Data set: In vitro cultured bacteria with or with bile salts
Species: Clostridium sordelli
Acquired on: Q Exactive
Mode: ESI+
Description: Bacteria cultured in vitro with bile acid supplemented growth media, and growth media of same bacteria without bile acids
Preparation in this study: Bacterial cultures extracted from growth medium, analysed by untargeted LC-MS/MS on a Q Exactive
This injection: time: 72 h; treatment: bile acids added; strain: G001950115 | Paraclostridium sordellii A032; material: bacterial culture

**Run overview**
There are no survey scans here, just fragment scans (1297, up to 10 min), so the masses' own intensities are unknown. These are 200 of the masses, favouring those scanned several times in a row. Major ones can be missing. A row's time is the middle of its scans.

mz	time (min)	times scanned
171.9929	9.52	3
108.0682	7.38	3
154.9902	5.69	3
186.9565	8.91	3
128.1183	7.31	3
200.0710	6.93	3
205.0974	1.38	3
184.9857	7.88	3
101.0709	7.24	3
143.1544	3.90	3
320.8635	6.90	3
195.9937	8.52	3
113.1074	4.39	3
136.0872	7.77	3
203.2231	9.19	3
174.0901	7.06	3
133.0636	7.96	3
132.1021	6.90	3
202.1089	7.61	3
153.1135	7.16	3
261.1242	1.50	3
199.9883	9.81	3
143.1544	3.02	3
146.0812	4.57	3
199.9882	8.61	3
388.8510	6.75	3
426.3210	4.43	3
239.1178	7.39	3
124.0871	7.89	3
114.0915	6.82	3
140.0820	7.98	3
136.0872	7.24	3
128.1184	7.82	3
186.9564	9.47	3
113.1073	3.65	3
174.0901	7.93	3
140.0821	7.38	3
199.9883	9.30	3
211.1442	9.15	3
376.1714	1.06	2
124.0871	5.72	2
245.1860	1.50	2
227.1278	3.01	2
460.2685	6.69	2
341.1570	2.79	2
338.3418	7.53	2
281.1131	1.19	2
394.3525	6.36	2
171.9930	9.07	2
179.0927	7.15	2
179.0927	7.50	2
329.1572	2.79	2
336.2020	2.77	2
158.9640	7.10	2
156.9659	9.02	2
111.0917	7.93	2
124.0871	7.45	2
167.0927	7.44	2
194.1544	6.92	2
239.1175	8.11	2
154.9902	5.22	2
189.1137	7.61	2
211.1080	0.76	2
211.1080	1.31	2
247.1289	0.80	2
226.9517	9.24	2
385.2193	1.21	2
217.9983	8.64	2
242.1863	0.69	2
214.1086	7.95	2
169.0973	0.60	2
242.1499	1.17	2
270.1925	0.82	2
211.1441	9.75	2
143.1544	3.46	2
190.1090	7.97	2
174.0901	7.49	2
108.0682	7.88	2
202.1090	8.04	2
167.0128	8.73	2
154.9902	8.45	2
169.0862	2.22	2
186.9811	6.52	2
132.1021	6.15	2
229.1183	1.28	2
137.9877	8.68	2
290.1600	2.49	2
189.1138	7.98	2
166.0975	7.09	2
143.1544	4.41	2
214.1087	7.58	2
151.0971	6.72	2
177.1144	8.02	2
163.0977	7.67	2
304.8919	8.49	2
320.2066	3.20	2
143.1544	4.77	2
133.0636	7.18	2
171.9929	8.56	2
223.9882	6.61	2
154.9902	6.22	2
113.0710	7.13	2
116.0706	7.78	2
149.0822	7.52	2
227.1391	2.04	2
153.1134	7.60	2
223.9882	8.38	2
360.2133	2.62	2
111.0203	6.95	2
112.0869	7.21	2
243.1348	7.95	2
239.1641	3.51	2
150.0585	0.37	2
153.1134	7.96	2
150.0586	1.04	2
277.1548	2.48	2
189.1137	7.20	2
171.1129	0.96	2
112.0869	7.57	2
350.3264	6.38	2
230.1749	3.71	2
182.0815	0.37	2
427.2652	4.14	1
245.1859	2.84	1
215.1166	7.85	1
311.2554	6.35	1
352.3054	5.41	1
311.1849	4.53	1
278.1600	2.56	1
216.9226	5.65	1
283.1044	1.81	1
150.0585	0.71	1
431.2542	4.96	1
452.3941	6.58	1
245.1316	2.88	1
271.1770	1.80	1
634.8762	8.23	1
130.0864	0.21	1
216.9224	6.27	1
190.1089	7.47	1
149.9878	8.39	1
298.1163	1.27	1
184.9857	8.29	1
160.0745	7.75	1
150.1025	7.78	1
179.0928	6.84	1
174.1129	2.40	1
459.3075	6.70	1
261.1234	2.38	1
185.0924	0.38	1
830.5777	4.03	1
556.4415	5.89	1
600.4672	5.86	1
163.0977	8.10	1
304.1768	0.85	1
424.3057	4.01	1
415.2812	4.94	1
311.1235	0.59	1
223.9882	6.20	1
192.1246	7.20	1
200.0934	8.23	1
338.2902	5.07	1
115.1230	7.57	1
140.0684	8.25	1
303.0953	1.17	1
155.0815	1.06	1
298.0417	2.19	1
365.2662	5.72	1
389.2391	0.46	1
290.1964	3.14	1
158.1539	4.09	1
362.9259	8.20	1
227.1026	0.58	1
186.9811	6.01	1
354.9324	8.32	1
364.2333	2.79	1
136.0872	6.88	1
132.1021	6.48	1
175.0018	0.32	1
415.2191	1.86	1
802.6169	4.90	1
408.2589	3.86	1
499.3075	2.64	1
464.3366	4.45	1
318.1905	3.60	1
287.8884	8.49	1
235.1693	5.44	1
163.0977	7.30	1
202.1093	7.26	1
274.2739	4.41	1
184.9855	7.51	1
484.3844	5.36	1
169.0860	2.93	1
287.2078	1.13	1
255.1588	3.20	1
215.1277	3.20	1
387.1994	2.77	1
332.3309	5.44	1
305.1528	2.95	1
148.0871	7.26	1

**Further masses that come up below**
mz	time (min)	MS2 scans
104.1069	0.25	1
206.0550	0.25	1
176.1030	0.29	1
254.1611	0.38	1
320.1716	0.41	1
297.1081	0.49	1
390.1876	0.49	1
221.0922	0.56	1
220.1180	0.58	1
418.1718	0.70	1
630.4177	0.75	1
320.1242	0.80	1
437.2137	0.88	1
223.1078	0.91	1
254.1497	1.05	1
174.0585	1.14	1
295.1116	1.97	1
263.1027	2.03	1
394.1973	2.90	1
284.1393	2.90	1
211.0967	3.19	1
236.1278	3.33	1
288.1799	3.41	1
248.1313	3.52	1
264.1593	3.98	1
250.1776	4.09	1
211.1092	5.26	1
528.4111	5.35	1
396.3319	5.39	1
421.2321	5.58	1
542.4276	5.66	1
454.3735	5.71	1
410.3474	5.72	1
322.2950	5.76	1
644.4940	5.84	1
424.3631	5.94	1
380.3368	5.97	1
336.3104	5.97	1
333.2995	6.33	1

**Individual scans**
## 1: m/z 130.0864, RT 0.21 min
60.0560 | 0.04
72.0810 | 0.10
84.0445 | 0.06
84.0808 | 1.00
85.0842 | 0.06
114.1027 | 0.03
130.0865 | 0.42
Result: Tentatively Pipecolic acid, O=C(O)C1CCCCN1 (C6H11NO2, [M+H]+).
Candidates for C6H11NO2 [M+H]+, with the chance of each:
Pipecolic acid, O=C(O)C1CCCCN1 (0.63)
none of these (0.37)
Annotated peaks:
72.0810: C4H10N+
84.0445: C4H6NO+
84.0808: C5H10N+
130.0865: C6H12NO2+ (precursor)

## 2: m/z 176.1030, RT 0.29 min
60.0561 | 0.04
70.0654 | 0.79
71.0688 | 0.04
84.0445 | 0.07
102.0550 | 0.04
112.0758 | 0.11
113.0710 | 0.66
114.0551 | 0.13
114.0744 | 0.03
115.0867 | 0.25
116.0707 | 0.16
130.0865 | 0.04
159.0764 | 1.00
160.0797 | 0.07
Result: Putatively Citrulline (C6H13N3O3, [M+H]+): NC(=O)NCCCC(N)C(=O)O.
Annotated peaks:
70.0654: C4H8N+
113.0710: C5H9N2O+
114.0551: C5H8NO2+
115.0867: C5H11N2O+
116.0707: C5H10NO2+
159.0764: C6H11N2O3+

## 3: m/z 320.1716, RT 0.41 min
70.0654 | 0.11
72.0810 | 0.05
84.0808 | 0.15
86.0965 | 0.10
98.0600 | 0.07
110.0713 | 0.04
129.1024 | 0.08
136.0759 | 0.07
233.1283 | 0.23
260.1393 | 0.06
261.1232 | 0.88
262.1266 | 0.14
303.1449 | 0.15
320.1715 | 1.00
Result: Tentatively N=C(N)NCCCC1NC(=O)C(Cc2ccc(O)cc2)NC1=O or a related isomer (C15H21N5O3, [M+H]+).
Annotated peaks:
70.0654: C4H8N+
72.0810: C4H10N+
84.0808: C5H10N+
86.0965: C5H12N+
98.0600: C5H8NO+
110.0713: C5H8N3+
129.1024: C6H13N2O+
136.0759: C8H10NO+
233.1283: C13H17N2O2+
260.1393: C14H18N3O2+
261.1232: C14H17N2O3+
303.1449: C15H19N4O3+
320.1715: C15H22N5O3+ (precursor)

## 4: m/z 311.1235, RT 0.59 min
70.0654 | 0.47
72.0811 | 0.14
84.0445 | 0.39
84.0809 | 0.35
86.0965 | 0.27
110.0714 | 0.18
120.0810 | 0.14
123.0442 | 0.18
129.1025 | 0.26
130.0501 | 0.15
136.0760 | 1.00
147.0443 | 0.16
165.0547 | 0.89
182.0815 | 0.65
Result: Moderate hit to Glutamyltyrosine, NC(CCC(O)=NC(Cc1ccc(O)cc1)C(=O)O)C(=O)O; C14H18N2O6 as [M+H]+. The formula is firmer than the structure. The isomer alpha-Glutamyl-Tyrosine (NC(CCC(=O)O)C(=O)NC(Cc1ccc(O)cc1)C(=O)O) fits about as well.
Annotated peaks:
84.0445: C4H6NO+
123.0442: C7H7O2+
130.0501: C5H8NO3+
136.0760: C8H10NO+
147.0443: C9H7O2+
165.0547: C9H9O3+
182.0815: C9H12NO3+

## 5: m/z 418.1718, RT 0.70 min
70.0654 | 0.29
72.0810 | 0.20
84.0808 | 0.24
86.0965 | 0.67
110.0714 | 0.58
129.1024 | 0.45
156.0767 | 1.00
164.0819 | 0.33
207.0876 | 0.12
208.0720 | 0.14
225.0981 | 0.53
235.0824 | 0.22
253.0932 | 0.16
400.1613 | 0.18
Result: Tentatively NC(CC(=O)O)C(=O)NC(Cc1cnc[nH]1)C(=O)NC(Cc1ccccc1)C(=O)O or a related isomer (C19H23N5O6, [M+H]+).
Candidates for C19H23N5O6 [M+H]+, with the chance of each:
NC(CC(=O)O)C(=O)NC(Cc1cnc[nH]1)C(=O)NC(Cc1ccccc1)C(=O)O (0.26)
none of these (0.74)
Annotated peaks:
70.0654: C4H8N+
72.0810: C4H10N+
84.0808: C5H10N+
86.0965: C5H12N+
110.0714: C5H8N3+
129.1024: C6H13N2O+
156.0767: C6H10N3O2+
164.0819: C8H10N3O+
208.0720: C9H10N3O3+
225.0981: C9H13N4O3+
235.0824: C10H11N4O3+
253.0932: C10H13N4O4+
400.1613: C19H22N5O5+

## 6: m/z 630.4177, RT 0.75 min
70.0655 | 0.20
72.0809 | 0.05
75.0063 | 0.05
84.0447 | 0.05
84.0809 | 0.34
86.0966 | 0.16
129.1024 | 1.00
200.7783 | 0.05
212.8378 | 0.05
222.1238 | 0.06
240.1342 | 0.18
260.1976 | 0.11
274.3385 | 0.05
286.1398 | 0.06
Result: Tentatively CC(C)CC(N)C(=O)NC(CCCCN)C(=O)NC(CCC(=O)O)C(=O)NC(CCCCN)C(=O)NC(CC(C)C)C(=O)O or a related isomer (C29H55N7O8, [M+H]+).
Annotated peaks:
70.0655: C4H8N+
72.0809: C4H10N+
84.0447: C4H6NO+
84.0809: C5H10N+
86.0966: C5H12N+
129.1024: C6H13N2O+
222.1238: C11H16N3O2+
240.1342: C11H18N3O3+
260.1976: C12H26N3O3+
286.1398: C12H20N3O5+

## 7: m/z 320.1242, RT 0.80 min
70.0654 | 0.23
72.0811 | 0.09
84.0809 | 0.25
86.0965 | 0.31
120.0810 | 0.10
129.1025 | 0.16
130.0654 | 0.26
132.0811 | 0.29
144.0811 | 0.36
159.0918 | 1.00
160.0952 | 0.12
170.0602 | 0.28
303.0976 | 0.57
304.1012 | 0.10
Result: [M+H]+ of C15H17N3O5; probably Tryptophyl-Aspartate, NC(Cc1c[nH]c2ccccc12)C(=O)NC(CC(=O)O)C(=O)O or a near isomer.
Annotated peaks:
70.0654: C4H8N+
72.0811: C4H10N+
84.0809: C5H10N+
86.0965: C5H12N+
120.0810: C8H10N+
129.1025: C6H13N2O+
130.0654: C9H8N+
132.0811: C9H10N+
144.0811: C10H10N+
159.0918: C10H11N2+
170.0602: C11H8NO+
303.0976: C15H15N2O5+

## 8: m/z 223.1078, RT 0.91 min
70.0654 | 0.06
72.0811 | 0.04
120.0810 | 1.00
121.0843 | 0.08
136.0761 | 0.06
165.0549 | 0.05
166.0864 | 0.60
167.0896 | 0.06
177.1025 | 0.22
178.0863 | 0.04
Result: C11H14N2O3, seen as [M+H]+. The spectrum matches Glycyl-L-phenylalanine, NCC(=O)NC(Cc1ccccc1)C(=O)O (MSI level 2).
Annotated peaks:
120.0810: C8H10N+ phenylalanine immonium
165.0549: C9H9O3+
166.0864: C9H12NO2+
177.1025: C10H13N2O+

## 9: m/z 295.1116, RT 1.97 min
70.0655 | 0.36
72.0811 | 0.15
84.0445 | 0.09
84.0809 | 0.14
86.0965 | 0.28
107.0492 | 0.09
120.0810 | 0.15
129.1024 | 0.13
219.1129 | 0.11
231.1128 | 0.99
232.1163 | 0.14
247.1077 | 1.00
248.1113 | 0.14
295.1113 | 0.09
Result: Tentatively CSCCC1NC(=O)C(Cc2ccc(O)cc2)NC1=O or a related isomer (C14H18N2O3S, [M+H]+).
Annotated peaks:
70.0655: C4H8N+
72.0811: C4H10N+
84.0445: C4H6NO+
84.0809: C5H10N+
86.0965: C5H12N+
107.0492: C7H7O+
120.0810: C8H10N+
129.1024: C6H13N2O+
219.1129: C12H15N2O2+
231.1128: C13H15N2O2+
247.1077: C13H15N2O3+
295.1113: C14H19N2O3S+ (precursor)

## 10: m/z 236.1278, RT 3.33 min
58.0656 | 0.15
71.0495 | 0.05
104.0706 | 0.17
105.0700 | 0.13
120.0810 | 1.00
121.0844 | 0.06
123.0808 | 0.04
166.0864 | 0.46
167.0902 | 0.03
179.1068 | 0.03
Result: Level 3: C13H17NO3 | [M+H]+ | Phe-C4:0 or isomer | CCCC(=O)NC(Cc1ccccc1)C(=O)O.
Annotated peaks:
71.0495: C4H7O+
120.0810: C8H10N+
166.0864: C9H12NO2+

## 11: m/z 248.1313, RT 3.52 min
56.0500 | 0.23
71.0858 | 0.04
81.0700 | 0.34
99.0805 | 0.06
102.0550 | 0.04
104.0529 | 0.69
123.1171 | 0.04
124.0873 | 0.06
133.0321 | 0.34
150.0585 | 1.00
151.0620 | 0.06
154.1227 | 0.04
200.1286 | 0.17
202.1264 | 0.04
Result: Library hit: Met-C6:0; C11H21NO3S; [M+H]+; CCCCCC(=O)NC(CCSC)C(=O)O.
Annotated peaks:
56.0500: C3H6N+
71.0858: C5H11+
81.0700: C6H9+
99.0805: C6H11O+
102.0550: C4H8NO2+
104.0529: C4H10NS+
133.0321: C5H9O2S+
150.0585: C5H12NO2S+
154.1227: C9H16NO+
200.1286: C10H18NO3+
202.1264: C10H20NOS+

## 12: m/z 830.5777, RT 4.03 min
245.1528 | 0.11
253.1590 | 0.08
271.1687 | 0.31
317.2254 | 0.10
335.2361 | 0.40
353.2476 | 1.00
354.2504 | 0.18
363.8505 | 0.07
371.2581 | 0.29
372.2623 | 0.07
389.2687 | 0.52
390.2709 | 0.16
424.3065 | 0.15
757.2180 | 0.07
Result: [2M+NH4]+ of C24H38O5; probably 3-Dehydrocholic acid, CC(CCC(=O)O)C1CCC2C3C(O)CC4CC(=O)CCC4(C)C3CC(O)C12C or a near isomer. Another ion of the same compound would help confirm this.
Annotated peaks:
245.1528: C16H21O2+
253.1590: C18H21O+
271.1687: C18H23O2+
317.2254: C24H29+
335.2361: C24H31O+
353.2476: C24H33O2+
371.2581: C24H35O3+
389.2687: C24H37O4+
424.3065: C24H42NO5+

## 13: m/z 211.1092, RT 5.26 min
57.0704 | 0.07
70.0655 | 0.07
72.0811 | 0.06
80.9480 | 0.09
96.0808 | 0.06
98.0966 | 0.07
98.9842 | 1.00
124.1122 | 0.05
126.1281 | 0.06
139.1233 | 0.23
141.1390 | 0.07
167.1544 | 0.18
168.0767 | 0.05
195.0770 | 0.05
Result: Tentatively Di-n-butyl phosphate, CCCCOP(=O)(O)OCCCC or a related isomer (C8H19O4P, [M+H]+).
Candidates for C8H19O4P [M+H]+, with the chance of each:
Di-n-butyl phosphate, CCCCOP(=O)(O)OCCCC (0.40)
2-Ethylhexyl dihydrogen phosphate, CCCCC(CC)COP(=O)(O)O (0.08)
Octyl dihydrogen phosphate, CCCCCCCCOP(=O)(O)O (0.06)
none of these (0.46)
Annotated peaks:
57.0704: C4H9+
98.9842: H4O4P+

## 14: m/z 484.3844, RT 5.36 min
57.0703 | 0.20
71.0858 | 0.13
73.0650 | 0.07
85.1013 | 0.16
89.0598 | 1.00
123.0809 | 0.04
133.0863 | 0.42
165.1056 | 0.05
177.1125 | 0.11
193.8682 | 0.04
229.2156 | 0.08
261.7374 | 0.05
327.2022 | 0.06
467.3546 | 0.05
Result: Tentatively CCCCCCCCCCOCCOCCOCCOCCOCCOCCOCCO or a related isomer (C24H50O8, [M+NH4]+). Likely class: Organooxygen compounds.
Annotated peaks:
57.0703: C4H9+
71.0858: C5H11+
73.0650: C4H9O+
85.1013: C6H13+
89.0598: C4H9O2+
123.0809: C8H11O+
133.0863: C6H13O3+
177.1125: C8H17O4+
229.2156: C14H29O2+
327.2022: C14H31O8+

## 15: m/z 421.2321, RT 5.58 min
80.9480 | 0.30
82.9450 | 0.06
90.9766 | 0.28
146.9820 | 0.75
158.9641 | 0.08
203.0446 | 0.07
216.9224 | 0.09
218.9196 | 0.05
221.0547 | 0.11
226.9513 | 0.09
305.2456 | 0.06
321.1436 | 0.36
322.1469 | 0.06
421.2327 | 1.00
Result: [M+Na]+ of C18H39O7P, probably Tri(butoxyethyl)phosphate, CCCCOCCOP(=O)(OCCOCCCC)OCCOCCCC.
Candidates for C18H39O7P [M+Na]+, with the chance of each:
Tri(butoxyethyl)phosphate, CCCCOCCOP(=O)(OCCOCCCC)OCCOCCCC (0.85)
none of these (0.15)
Annotated peaks:
146.9820: C2H5NaO4P+
203.0446: C6H13NaO4P+
221.0547: C6H15NaO5P+
321.1436: C12H27NaO6P+
421.2327: C18H39NaO7P+ (precursor)

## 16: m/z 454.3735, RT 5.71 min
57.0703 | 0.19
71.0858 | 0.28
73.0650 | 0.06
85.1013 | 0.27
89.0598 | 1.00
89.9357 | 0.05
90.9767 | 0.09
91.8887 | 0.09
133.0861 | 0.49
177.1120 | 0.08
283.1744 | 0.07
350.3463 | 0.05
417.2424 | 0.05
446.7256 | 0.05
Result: Tentatively CCCCCCCCCCCOCCOCCOCCOCCOCCOCCO or a related isomer (C23H48O7, [M+NH4]+). Likely class: Organooxygen compounds.
Annotated peaks:
57.0703: C4H9+
71.0858: C5H11+
73.0650: C4H9O+
85.1013: C6H13+
89.0598: C4H9O2+
133.0861: C6H13O3+
177.1120: C8H17O4+
283.1744: C12H27O7+

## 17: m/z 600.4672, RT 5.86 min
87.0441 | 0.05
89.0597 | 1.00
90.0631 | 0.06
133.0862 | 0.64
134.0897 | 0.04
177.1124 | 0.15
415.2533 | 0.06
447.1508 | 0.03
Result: [M+NH4]+ of C30H62O10; probably Polidocanol, CCCCCCCCCCCCOCCOCCOCCOCCOCCOCCOCCOCCOCCO or a near isomer. Likely class: Organooxygen compounds.
Annotated peaks:
87.0441: C4H7O2+
89.0597: C4H9O2+
133.0862: C6H13O3+
177.1124: C8H17O4+
415.2533: C18H39O10+

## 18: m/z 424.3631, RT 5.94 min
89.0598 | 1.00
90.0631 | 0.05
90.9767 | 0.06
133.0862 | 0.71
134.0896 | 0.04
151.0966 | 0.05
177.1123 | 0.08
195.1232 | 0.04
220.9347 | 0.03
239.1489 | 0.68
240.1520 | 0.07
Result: [M+NH4]+ of C22H46O6; probably Laureth-5, CCCCCCCCCCCCOCCOCCOCCOCCOCCO or a near isomer.
Candidates for C22H46O6 [M+NH4]+, with the chance of each:
Laureth-5, CCCCCCCCCCCCOCCOCCOCCOCCOCCO (0.49)
CCCCCCCCCCC(C)OCCOCCOCCOCCOCCO (0.17)
CCCCCCCCCC(CC)OCCOCCOCCOCCOCCO (0.09)
CCCCCCCC(CCCC)OCCOCCOCCOCCOCCO (0.04)
none of these (0.21)
Annotated peaks:
151.0966: C6H15O4+
195.1232: C8H19O5+
239.1489: C10H23O6+

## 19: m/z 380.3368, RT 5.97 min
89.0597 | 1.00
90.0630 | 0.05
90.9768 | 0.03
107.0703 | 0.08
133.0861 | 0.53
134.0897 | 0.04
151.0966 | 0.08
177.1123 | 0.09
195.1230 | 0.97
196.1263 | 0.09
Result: Tentatively 3,6,9,12-Tetraoxatetracosan-1-ol, CCCCCCCCCCCCOCCOCCOCCOCCO or a related isomer (C20H42O5, [M+NH4]+). Likely class: Organooxygen compounds.
Annotated peaks:
107.0703: C4H11O3+
151.0966: C6H15O4+
195.1230: C8H19O5+

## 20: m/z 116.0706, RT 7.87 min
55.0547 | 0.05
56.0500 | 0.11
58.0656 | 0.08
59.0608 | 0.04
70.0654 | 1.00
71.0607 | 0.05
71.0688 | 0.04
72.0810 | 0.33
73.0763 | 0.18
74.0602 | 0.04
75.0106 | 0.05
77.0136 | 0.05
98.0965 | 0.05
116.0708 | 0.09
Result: [M+H]+ of C5H9NO2, probably Proline, O=C(O)C1CCCN1. Likely class: Carboxylic acids and derivatives.
Candidates for C5H9NO2 [M+H]+, with the chance of each:
Proline, O=C(O)C1CCCN1 (0.71)
2-(prop-1-enylamino)acetic acid, CC=CNCC(=O)O (0.05)
none of these (0.24)
Annotated peaks:
55.0547: C4H7+
56.0500: C3H6N+
58.0656: C3H8N+
70.0654: C4H8N+ pyrrolinium (proline/pyrrolidine immonium)
72.0810: C4H10N+
74.0602: C3H8NO+
116.0708: C5H10NO2+ (precursor)

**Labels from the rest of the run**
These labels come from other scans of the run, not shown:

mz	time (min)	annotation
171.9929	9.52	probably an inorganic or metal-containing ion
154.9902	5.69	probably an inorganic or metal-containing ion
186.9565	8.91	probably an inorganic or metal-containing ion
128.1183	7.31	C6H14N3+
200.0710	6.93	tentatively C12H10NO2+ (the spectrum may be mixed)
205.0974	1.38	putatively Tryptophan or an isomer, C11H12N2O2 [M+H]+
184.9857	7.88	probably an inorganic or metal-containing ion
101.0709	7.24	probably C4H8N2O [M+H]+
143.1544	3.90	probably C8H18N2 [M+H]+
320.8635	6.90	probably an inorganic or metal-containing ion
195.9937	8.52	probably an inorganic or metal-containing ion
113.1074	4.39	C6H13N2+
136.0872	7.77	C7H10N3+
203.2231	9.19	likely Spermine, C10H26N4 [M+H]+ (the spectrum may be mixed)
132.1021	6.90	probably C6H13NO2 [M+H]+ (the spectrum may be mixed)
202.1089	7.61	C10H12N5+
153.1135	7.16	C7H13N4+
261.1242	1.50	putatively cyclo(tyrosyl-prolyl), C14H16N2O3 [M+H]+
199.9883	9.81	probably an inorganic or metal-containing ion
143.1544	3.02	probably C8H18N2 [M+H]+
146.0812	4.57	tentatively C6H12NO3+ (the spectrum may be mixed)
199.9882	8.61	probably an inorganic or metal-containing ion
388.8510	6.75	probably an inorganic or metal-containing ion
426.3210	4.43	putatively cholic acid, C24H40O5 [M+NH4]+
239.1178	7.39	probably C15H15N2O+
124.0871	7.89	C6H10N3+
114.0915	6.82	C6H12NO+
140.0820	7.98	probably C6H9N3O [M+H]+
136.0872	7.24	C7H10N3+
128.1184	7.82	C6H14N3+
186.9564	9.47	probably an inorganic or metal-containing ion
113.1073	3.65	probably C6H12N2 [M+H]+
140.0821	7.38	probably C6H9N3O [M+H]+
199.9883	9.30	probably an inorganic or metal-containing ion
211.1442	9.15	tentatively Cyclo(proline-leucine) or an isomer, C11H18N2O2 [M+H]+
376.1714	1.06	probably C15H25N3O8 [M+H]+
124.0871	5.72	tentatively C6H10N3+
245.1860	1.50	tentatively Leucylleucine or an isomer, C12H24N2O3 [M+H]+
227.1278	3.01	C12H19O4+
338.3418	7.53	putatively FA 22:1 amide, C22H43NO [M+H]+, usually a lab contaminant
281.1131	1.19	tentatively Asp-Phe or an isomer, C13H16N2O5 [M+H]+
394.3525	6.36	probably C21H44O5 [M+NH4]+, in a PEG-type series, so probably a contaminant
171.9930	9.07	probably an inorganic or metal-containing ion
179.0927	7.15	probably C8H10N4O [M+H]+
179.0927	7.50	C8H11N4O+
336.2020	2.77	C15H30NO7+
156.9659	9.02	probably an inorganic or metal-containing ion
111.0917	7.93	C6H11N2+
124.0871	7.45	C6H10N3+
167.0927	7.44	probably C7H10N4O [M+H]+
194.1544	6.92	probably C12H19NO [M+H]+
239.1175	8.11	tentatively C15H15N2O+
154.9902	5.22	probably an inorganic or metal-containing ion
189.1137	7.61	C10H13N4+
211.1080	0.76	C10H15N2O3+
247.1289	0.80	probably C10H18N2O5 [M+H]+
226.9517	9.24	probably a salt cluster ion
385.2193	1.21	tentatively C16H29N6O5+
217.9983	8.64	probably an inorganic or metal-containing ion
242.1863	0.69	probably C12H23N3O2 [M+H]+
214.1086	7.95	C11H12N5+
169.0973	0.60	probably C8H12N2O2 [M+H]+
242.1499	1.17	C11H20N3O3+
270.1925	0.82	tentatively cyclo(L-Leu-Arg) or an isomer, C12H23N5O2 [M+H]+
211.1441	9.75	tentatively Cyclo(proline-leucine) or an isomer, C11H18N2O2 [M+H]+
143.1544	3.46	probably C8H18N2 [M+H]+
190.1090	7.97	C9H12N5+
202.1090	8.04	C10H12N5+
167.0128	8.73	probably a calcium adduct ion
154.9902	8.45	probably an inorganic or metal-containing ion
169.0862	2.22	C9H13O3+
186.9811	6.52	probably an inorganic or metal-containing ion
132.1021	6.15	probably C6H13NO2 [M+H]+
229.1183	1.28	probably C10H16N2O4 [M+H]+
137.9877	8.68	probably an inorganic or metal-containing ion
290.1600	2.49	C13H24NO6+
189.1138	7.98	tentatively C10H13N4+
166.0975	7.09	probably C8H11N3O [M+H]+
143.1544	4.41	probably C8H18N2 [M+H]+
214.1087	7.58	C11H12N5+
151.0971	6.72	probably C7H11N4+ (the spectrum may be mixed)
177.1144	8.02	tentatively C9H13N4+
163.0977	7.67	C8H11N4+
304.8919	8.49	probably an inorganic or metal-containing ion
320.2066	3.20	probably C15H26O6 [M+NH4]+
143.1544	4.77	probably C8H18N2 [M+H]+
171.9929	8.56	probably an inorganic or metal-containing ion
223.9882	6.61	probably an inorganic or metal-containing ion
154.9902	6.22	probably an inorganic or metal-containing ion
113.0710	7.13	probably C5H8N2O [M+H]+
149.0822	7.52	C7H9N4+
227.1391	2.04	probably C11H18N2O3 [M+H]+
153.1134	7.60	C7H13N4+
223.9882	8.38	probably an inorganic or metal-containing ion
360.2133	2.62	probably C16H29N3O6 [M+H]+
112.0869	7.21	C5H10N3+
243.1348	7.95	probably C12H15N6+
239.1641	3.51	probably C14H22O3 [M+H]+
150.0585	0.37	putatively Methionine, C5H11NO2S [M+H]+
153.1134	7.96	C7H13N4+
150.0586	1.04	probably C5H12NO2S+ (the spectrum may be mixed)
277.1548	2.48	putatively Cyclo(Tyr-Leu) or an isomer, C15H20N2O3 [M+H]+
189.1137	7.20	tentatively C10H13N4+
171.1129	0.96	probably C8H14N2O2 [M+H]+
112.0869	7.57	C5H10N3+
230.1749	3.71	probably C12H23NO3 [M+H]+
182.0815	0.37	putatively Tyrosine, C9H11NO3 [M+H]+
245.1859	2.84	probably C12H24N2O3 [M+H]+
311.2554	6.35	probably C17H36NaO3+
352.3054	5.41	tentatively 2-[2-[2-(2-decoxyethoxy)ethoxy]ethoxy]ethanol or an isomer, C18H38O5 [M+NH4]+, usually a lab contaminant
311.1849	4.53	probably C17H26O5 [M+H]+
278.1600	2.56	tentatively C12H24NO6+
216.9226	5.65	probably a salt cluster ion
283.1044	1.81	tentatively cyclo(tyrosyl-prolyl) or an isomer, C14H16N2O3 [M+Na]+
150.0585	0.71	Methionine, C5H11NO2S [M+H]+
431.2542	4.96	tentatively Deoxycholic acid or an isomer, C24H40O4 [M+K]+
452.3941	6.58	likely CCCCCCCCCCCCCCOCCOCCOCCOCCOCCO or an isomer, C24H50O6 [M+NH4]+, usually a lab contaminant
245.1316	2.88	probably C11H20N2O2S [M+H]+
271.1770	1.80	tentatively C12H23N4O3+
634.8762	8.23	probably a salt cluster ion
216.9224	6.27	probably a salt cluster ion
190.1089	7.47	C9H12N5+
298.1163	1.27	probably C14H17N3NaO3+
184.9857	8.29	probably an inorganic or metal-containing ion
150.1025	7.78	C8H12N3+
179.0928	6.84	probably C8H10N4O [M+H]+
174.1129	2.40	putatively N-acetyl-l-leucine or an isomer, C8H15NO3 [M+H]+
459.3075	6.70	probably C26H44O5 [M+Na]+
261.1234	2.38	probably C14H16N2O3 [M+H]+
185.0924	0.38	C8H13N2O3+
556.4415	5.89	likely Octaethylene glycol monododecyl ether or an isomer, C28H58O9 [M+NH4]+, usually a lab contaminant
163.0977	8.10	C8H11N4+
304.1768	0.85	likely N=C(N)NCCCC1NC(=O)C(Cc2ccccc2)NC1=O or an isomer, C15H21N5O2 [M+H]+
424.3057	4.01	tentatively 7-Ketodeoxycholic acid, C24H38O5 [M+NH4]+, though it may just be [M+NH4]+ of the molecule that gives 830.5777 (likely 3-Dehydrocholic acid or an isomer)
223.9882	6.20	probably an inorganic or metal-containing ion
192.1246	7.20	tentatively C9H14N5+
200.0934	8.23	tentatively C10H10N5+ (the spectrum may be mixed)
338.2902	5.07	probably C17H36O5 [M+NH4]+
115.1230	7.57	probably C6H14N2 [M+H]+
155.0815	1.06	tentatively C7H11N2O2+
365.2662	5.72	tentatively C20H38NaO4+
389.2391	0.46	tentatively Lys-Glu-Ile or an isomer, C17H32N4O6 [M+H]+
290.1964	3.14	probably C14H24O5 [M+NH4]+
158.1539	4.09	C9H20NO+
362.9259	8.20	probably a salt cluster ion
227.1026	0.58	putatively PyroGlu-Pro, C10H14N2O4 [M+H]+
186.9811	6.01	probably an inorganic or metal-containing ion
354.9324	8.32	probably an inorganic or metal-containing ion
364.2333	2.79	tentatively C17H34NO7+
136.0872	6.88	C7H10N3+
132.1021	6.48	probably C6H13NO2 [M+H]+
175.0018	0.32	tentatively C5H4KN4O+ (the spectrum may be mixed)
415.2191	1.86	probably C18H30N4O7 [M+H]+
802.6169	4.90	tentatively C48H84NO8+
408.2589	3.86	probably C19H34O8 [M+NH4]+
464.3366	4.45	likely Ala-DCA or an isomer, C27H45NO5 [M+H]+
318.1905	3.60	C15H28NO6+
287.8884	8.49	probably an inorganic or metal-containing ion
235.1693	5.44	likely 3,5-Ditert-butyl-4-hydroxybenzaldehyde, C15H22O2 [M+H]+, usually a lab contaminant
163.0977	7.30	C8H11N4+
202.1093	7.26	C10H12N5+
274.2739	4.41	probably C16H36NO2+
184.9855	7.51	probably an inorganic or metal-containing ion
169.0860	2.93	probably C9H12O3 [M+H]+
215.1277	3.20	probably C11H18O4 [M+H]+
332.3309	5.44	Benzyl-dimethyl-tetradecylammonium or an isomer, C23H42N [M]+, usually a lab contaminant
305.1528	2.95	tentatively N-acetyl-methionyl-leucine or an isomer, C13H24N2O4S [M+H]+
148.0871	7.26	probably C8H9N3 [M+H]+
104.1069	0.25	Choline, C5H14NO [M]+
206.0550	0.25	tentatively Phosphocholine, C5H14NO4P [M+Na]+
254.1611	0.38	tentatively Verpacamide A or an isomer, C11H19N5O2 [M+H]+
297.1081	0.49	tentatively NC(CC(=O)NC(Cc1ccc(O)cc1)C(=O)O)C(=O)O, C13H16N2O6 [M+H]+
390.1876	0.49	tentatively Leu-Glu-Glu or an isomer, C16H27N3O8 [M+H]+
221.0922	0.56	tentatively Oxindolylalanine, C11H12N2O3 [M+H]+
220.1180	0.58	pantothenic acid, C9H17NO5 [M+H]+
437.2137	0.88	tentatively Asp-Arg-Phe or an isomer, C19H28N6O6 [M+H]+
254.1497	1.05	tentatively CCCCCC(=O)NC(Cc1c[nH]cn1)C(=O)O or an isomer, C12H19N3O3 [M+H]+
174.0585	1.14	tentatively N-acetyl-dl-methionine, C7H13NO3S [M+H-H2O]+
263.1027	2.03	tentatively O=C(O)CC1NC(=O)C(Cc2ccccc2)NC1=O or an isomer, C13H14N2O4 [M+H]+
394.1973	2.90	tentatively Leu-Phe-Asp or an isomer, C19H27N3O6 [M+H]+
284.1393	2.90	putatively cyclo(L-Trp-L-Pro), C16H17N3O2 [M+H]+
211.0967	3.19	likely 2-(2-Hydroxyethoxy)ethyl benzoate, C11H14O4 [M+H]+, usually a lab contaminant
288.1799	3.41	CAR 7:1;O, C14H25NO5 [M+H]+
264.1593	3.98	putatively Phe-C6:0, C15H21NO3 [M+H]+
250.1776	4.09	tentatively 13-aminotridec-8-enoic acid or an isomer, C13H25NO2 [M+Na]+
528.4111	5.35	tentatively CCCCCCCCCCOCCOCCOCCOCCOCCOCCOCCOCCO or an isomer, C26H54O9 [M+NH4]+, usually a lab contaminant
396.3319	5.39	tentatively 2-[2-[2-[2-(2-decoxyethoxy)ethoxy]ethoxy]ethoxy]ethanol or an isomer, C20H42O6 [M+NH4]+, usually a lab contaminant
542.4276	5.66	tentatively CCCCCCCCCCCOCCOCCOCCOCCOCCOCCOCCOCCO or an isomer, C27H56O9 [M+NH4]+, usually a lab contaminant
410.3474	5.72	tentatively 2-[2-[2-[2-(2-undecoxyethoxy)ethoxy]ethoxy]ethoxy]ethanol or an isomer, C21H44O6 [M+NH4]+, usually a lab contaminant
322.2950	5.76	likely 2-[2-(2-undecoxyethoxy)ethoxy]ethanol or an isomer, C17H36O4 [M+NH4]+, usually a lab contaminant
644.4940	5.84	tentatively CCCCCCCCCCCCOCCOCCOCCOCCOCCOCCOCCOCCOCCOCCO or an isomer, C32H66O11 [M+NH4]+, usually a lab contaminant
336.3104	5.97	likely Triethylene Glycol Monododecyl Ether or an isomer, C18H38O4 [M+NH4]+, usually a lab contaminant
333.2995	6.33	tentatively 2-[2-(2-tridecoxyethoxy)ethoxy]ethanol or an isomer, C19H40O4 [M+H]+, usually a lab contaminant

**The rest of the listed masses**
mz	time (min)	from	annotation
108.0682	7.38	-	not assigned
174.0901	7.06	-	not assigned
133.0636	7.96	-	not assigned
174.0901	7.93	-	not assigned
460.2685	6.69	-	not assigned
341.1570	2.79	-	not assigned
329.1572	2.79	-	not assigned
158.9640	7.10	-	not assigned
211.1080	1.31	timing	probably [M+H-H2O]+ of the molecule that gives 229.1183 (C10H16N2O4)
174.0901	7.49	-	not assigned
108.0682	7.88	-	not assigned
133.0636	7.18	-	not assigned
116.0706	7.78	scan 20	likely Proline, C5H9NO2 [M+H]+
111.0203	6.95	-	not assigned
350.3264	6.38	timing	probably [M+NH4]+ of the molecule that gives 333.2995 (tentatively 2-[2-(2-tridecoxyethoxy)ethoxy]ethanol or an isomer), usually a lab contaminant
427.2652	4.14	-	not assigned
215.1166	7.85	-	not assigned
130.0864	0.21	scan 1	tentatively Pipecolic acid, C6H11NO2 [M+H]+
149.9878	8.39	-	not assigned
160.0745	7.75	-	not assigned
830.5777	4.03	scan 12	likely 3-Dehydrocholic acid or an isomer, C24H38O5 [2M+NH4]+
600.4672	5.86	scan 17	likely Polidocanol or an isomer, C30H62O10 [M+NH4]+, usually a lab contaminant
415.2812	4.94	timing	probably [M+Na]+ of the molecule that gives 431.2542 (tentatively Deoxycholic acid or an isomer)
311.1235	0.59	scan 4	tentatively Glutamyltyrosine or an isomer, C14H18N2O6 [M+H]+
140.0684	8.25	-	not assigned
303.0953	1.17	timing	probably [M+Na]+ of the molecule that gives 281.1131 (tentatively Asp-Phe or an isomer)
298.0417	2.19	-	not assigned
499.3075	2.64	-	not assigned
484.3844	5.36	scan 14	tentatively CCCCCCCCCCOCCOCCOCCOCCOCCOCCOCCO or an isomer, C24H50O8 [M+NH4]+, usually a lab contaminant
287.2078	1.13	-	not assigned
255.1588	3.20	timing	probably [M+H-H2O]+ of the molecule that gives 290.1964 (C14H24O5)
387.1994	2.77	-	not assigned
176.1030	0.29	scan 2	putatively Citrulline, C6H13N3O3 [M+H]+
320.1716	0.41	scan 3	tentatively N=C(N)NCCCC1NC(=O)C(Cc2ccc(O)cc2)NC1=O or an isomer, C15H21N5O3 [M+H]+
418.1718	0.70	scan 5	tentatively NC(CC(=O)O)C(=O)NC(Cc1cnc[nH]1)C(=O)NC(Cc1ccccc1)C(=O)O or an isomer, C19H23N5O6 [M+H]+
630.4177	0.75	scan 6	tentatively CC(C)CC(N)C(=O)NC(CCCCN)C(=O)NC(CCC(=O)O)C(=O)NC(CCCCN)C(=O)NC(CC(C)C)C(=O)O or an isomer, C29H55N7O8 [M+H]+
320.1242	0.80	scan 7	likely Tryptophyl-Aspartate or an isomer, C15H17N3O5 [M+H]+
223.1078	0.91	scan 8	putatively Glycyl-L-phenylalanine, C11H14N2O3 [M+H]+
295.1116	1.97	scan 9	tentatively CSCCC1NC(=O)C(Cc2ccc(O)cc2)NC1=O or an isomer, C14H18N2O3S [M+H]+
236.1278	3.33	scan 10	tentatively Phe-C4:0 or an isomer, C13H17NO3 [M+H]+
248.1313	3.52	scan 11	putatively Met-C6:0, C11H21NO3S [M+H]+
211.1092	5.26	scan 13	tentatively Di-n-butyl phosphate or an isomer, C8H19O4P [M+H]+, usually a lab contaminant
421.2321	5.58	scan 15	likely Tri(butoxyethyl)phosphate, C18H39O7P [M+Na]+, usually a lab contaminant
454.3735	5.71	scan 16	tentatively CCCCCCCCCCCOCCOCCOCCOCCOCCOCCO or an isomer, C23H48O7 [M+NH4]+, usually a lab contaminant
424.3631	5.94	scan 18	likely Laureth-5 or an isomer, C22H46O6 [M+NH4]+, usually a lab contaminant
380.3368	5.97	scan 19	tentatively 3,6,9,12-Tetraoxatetracosan-1-ol or an isomer, C20H42O5 [M+NH4]+, usually a lab contaminant

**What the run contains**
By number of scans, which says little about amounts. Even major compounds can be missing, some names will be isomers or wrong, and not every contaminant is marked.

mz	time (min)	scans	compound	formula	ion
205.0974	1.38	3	putatively Tryptophan or an isomer	C11H12N2O2	[M+H]+
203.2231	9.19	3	likely Spermine (the spectrum may be mixed)	C10H26N4	[M+H]+
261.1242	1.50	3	putatively cyclo(tyrosyl-prolyl)	C14H16N2O3	[M+H]+
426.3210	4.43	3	putatively cholic acid	C24H40O5	[M+NH4]+
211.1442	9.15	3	tentatively Cyclo(proline-leucine) or an isomer	C11H18N2O2	[M+H]+
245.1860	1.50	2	tentatively Leucylleucine or an isomer	C12H24N2O3	[M+H]+
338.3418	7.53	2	putatively FA 22:1 amide, usually a lab contaminant	C22H43NO	[M+H]+
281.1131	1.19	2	tentatively Asp-Phe or an isomer	C13H16N2O5	[M+H]+
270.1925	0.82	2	tentatively cyclo(L-Leu-Arg) or an isomer	C12H23N5O2	[M+H]+
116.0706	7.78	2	likely Proline	C5H9NO2	[M+H]+
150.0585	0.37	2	putatively Methionine	C5H11NO2S	[M+H]+
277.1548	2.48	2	putatively Cyclo(Tyr-Leu) or an isomer	C15H20N2O3	[M+H]+
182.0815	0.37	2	putatively Tyrosine	C9H11NO3	[M+H]+
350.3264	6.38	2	tentatively 2-[2-(2-tridecoxyethoxy)ethoxy]ethanol or an isomer, usually a lab contaminant	C19H40O4	probably [M+NH4]+
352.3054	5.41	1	tentatively 2-[2-[2-(2-decoxyethoxy)ethoxy]ethoxy]ethanol or an isomer, usually a lab contaminant	C18H38O5	[M+NH4]+
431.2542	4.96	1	tentatively Deoxycholic acid or an isomer	C24H40O4	[M+K]+
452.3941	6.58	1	likely CCCCCCCCCCCCCCOCCOCCOCCOCCOCCO or an isomer, usually a lab contaminant	C24H50O6	[M+NH4]+
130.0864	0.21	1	tentatively Pipecolic acid	C6H11NO2	[M+H]+
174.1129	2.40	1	putatively N-acetyl-l-leucine or an isomer	C8H15NO3	[M+H]+
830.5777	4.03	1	likely 3-Dehydrocholic acid or an isomer	C24H38O5	[2M+NH4]+
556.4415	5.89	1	likely Octaethylene glycol monododecyl ether or an isomer, usually a lab contaminant	C28H58O9	[M+NH4]+
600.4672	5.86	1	likely Polidocanol or an isomer, usually a lab contaminant	C30H62O10	[M+NH4]+
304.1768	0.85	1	likely N=C(N)NCCCC1NC(=O)C(Cc2ccccc2)NC1=O or an isomer	C15H21N5O2	[M+H]+
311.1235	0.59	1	tentatively Glutamyltyrosine or an isomer	C14H18N2O6	[M+H]+
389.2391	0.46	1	tentatively Lys-Glu-Ile or an isomer	C17H32N4O6	[M+H]+
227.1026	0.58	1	putatively PyroGlu-Pro	C10H14N2O4	[M+H]+
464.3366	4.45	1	likely Ala-DCA or an isomer	C27H45NO5	[M+H]+
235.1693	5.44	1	likely 3,5-Ditert-butyl-4-hydroxybenzaldehyde, usually a lab contaminant	C15H22O2	[M+H]+
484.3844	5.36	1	tentatively CCCCCCCCCCOCCOCCOCCOCCOCCOCCOCCO or an isomer, usually a lab contaminant	C24H50O8	[M+NH4]+
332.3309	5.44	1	Benzyl-dimethyl-tetradecylammonium or an isomer, usually a lab contaminant	C23H42N	[M]+
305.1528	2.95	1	tentatively N-acetyl-methionyl-leucine or an isomer	C13H24N2O4S	[M+H]+
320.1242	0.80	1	likely Tryptophyl-Aspartate or an isomer	C15H17N3O5	[M+H]+
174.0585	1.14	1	tentatively N-acetyl-dl-methionine	C7H13NO3S	[M+H-H2O]+
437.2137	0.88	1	tentatively Asp-Arg-Phe or an isomer	C19H28N6O6	[M+H]+
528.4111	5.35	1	tentatively CCCCCCCCCCOCCOCCOCCOCCOCCOCCOCCOCCO or an isomer, usually a lab contaminant	C26H54O9	[M+NH4]+
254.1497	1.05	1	tentatively CCCCCC(=O)NC(Cc1c[nH]cn1)C(=O)O or an isomer	C12H19N3O3	[M+H]+
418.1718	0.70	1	tentatively NC(CC(=O)O)C(=O)NC(Cc1cnc[nH]1)C(=O)NC(Cc1ccccc1)C(=O)O or an isomer	C19H23N5O6	[M+H]+
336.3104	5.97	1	likely Triethylene Glycol Monododecyl Ether or an isomer, usually a lab contaminant	C18H38O4	[M+NH4]+
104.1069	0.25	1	Choline	C5H14NO	[M]+
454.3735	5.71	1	tentatively CCCCCCCCCCCOCCOCCOCCOCCOCCOCCO or an isomer, usually a lab contaminant	C23H48O7	[M+NH4]+
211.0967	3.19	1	likely 2-(2-Hydroxyethoxy)ethyl benzoate, usually a lab contaminant	C11H14O4	[M+H]+
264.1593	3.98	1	putatively Phe-C6:0	C15H21NO3	[M+H]+
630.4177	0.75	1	tentatively CC(C)CC(N)C(=O)NC(CCCCN)C(=O)NC(CCC(=O)O)C(=O)NC(CCCCN)C(=O)NC(CC(C)C)C(=O)O or an isomer	C29H55N7O8	[M+H]+
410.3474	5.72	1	tentatively 2-[2-[2-[2-(2-undecoxyethoxy)ethoxy]ethoxy]ethoxy]ethanol or an isomer, usually a lab contaminant	C21H44O6	[M+NH4]+
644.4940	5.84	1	tentatively CCCCCCCCCCCCOCCOCCOCCOCCOCCOCCOCCOCCOCCOCCO or an isomer, usually a lab contaminant	C32H66O11	[M+NH4]+
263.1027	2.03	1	tentatively O=C(O)CC1NC(=O)C(Cc2ccccc2)NC1=O or an isomer	C13H14N2O4	[M+H]+
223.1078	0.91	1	putatively Glycyl-L-phenylalanine	C11H14N2O3	[M+H]+
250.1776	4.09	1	tentatively 13-aminotridec-8-enoic acid or an isomer	C13H25NO2	[M+Na]+
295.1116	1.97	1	tentatively CSCCC1NC(=O)C(Cc2ccc(O)cc2)NC1=O or an isomer	C14H18N2O3S	[M+H]+
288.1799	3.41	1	CAR 7:1;O	C14H25NO5	[M+H]+
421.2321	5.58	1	likely Tri(butoxyethyl)phosphate, usually a lab contaminant	C18H39O7P	[M+Na]+
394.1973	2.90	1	tentatively Leu-Phe-Asp or an isomer	C19H27N3O6	[M+H]+
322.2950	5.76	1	likely 2-[2-(2-undecoxyethoxy)ethoxy]ethanol or an isomer, usually a lab contaminant	C17H36O4	[M+NH4]+
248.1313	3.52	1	putatively Met-C6:0	C11H21NO3S	[M+H]+
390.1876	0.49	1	tentatively Leu-Glu-Glu or an isomer	C16H27N3O8	[M+H]+
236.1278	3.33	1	tentatively Phe-C4:0 or an isomer	C13H17NO3	[M+H]+
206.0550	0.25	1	tentatively Phosphocholine	C5H14NO4P	[M+Na]+
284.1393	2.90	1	putatively cyclo(L-Trp-L-Pro)	C16H17N3O2	[M+H]+
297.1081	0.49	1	tentatively NC(CC(=O)NC(Cc1ccc(O)cc1)C(=O)O)C(=O)O	C13H16N2O6	[M+H]+
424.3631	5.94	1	likely Laureth-5 or an isomer, usually a lab contaminant	C22H46O6	[M+NH4]+
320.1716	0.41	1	tentatively N=C(N)NCCCC1NC(=O)C(Cc2ccc(O)cc2)NC1=O or an isomer	C15H21N5O3	[M+H]+
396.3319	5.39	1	tentatively 2-[2-[2-[2-(2-decoxyethoxy)ethoxy]ethoxy]ethoxy]ethanol or an isomer, usually a lab contaminant	C20H42O6	[M+NH4]+
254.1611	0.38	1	tentatively Verpacamide A or an isomer	C11H19N5O2	[M+H]+
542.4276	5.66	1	tentatively CCCCCCCCCCCOCCOCCOCCOCCOCCOCCOCCOCCO or an isomer, usually a lab contaminant	C27H56O9	[M+NH4]+
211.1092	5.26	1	tentatively Di-n-butyl phosphate or an isomer, usually a lab contaminant	C8H19O4P	[M+H]+
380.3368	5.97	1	tentatively 3,6,9,12-Tetraoxatetracosan-1-ol or an isomer, usually a lab contaminant	C20H42O5	[M+NH4]+
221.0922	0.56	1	tentatively Oxindolylalanine	C11H12N2O3	[M+H]+
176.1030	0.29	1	putatively Citrulline	C6H13N3O3	[M+H]+
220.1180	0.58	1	pantothenic acid	C9H17NO5	[M+H]+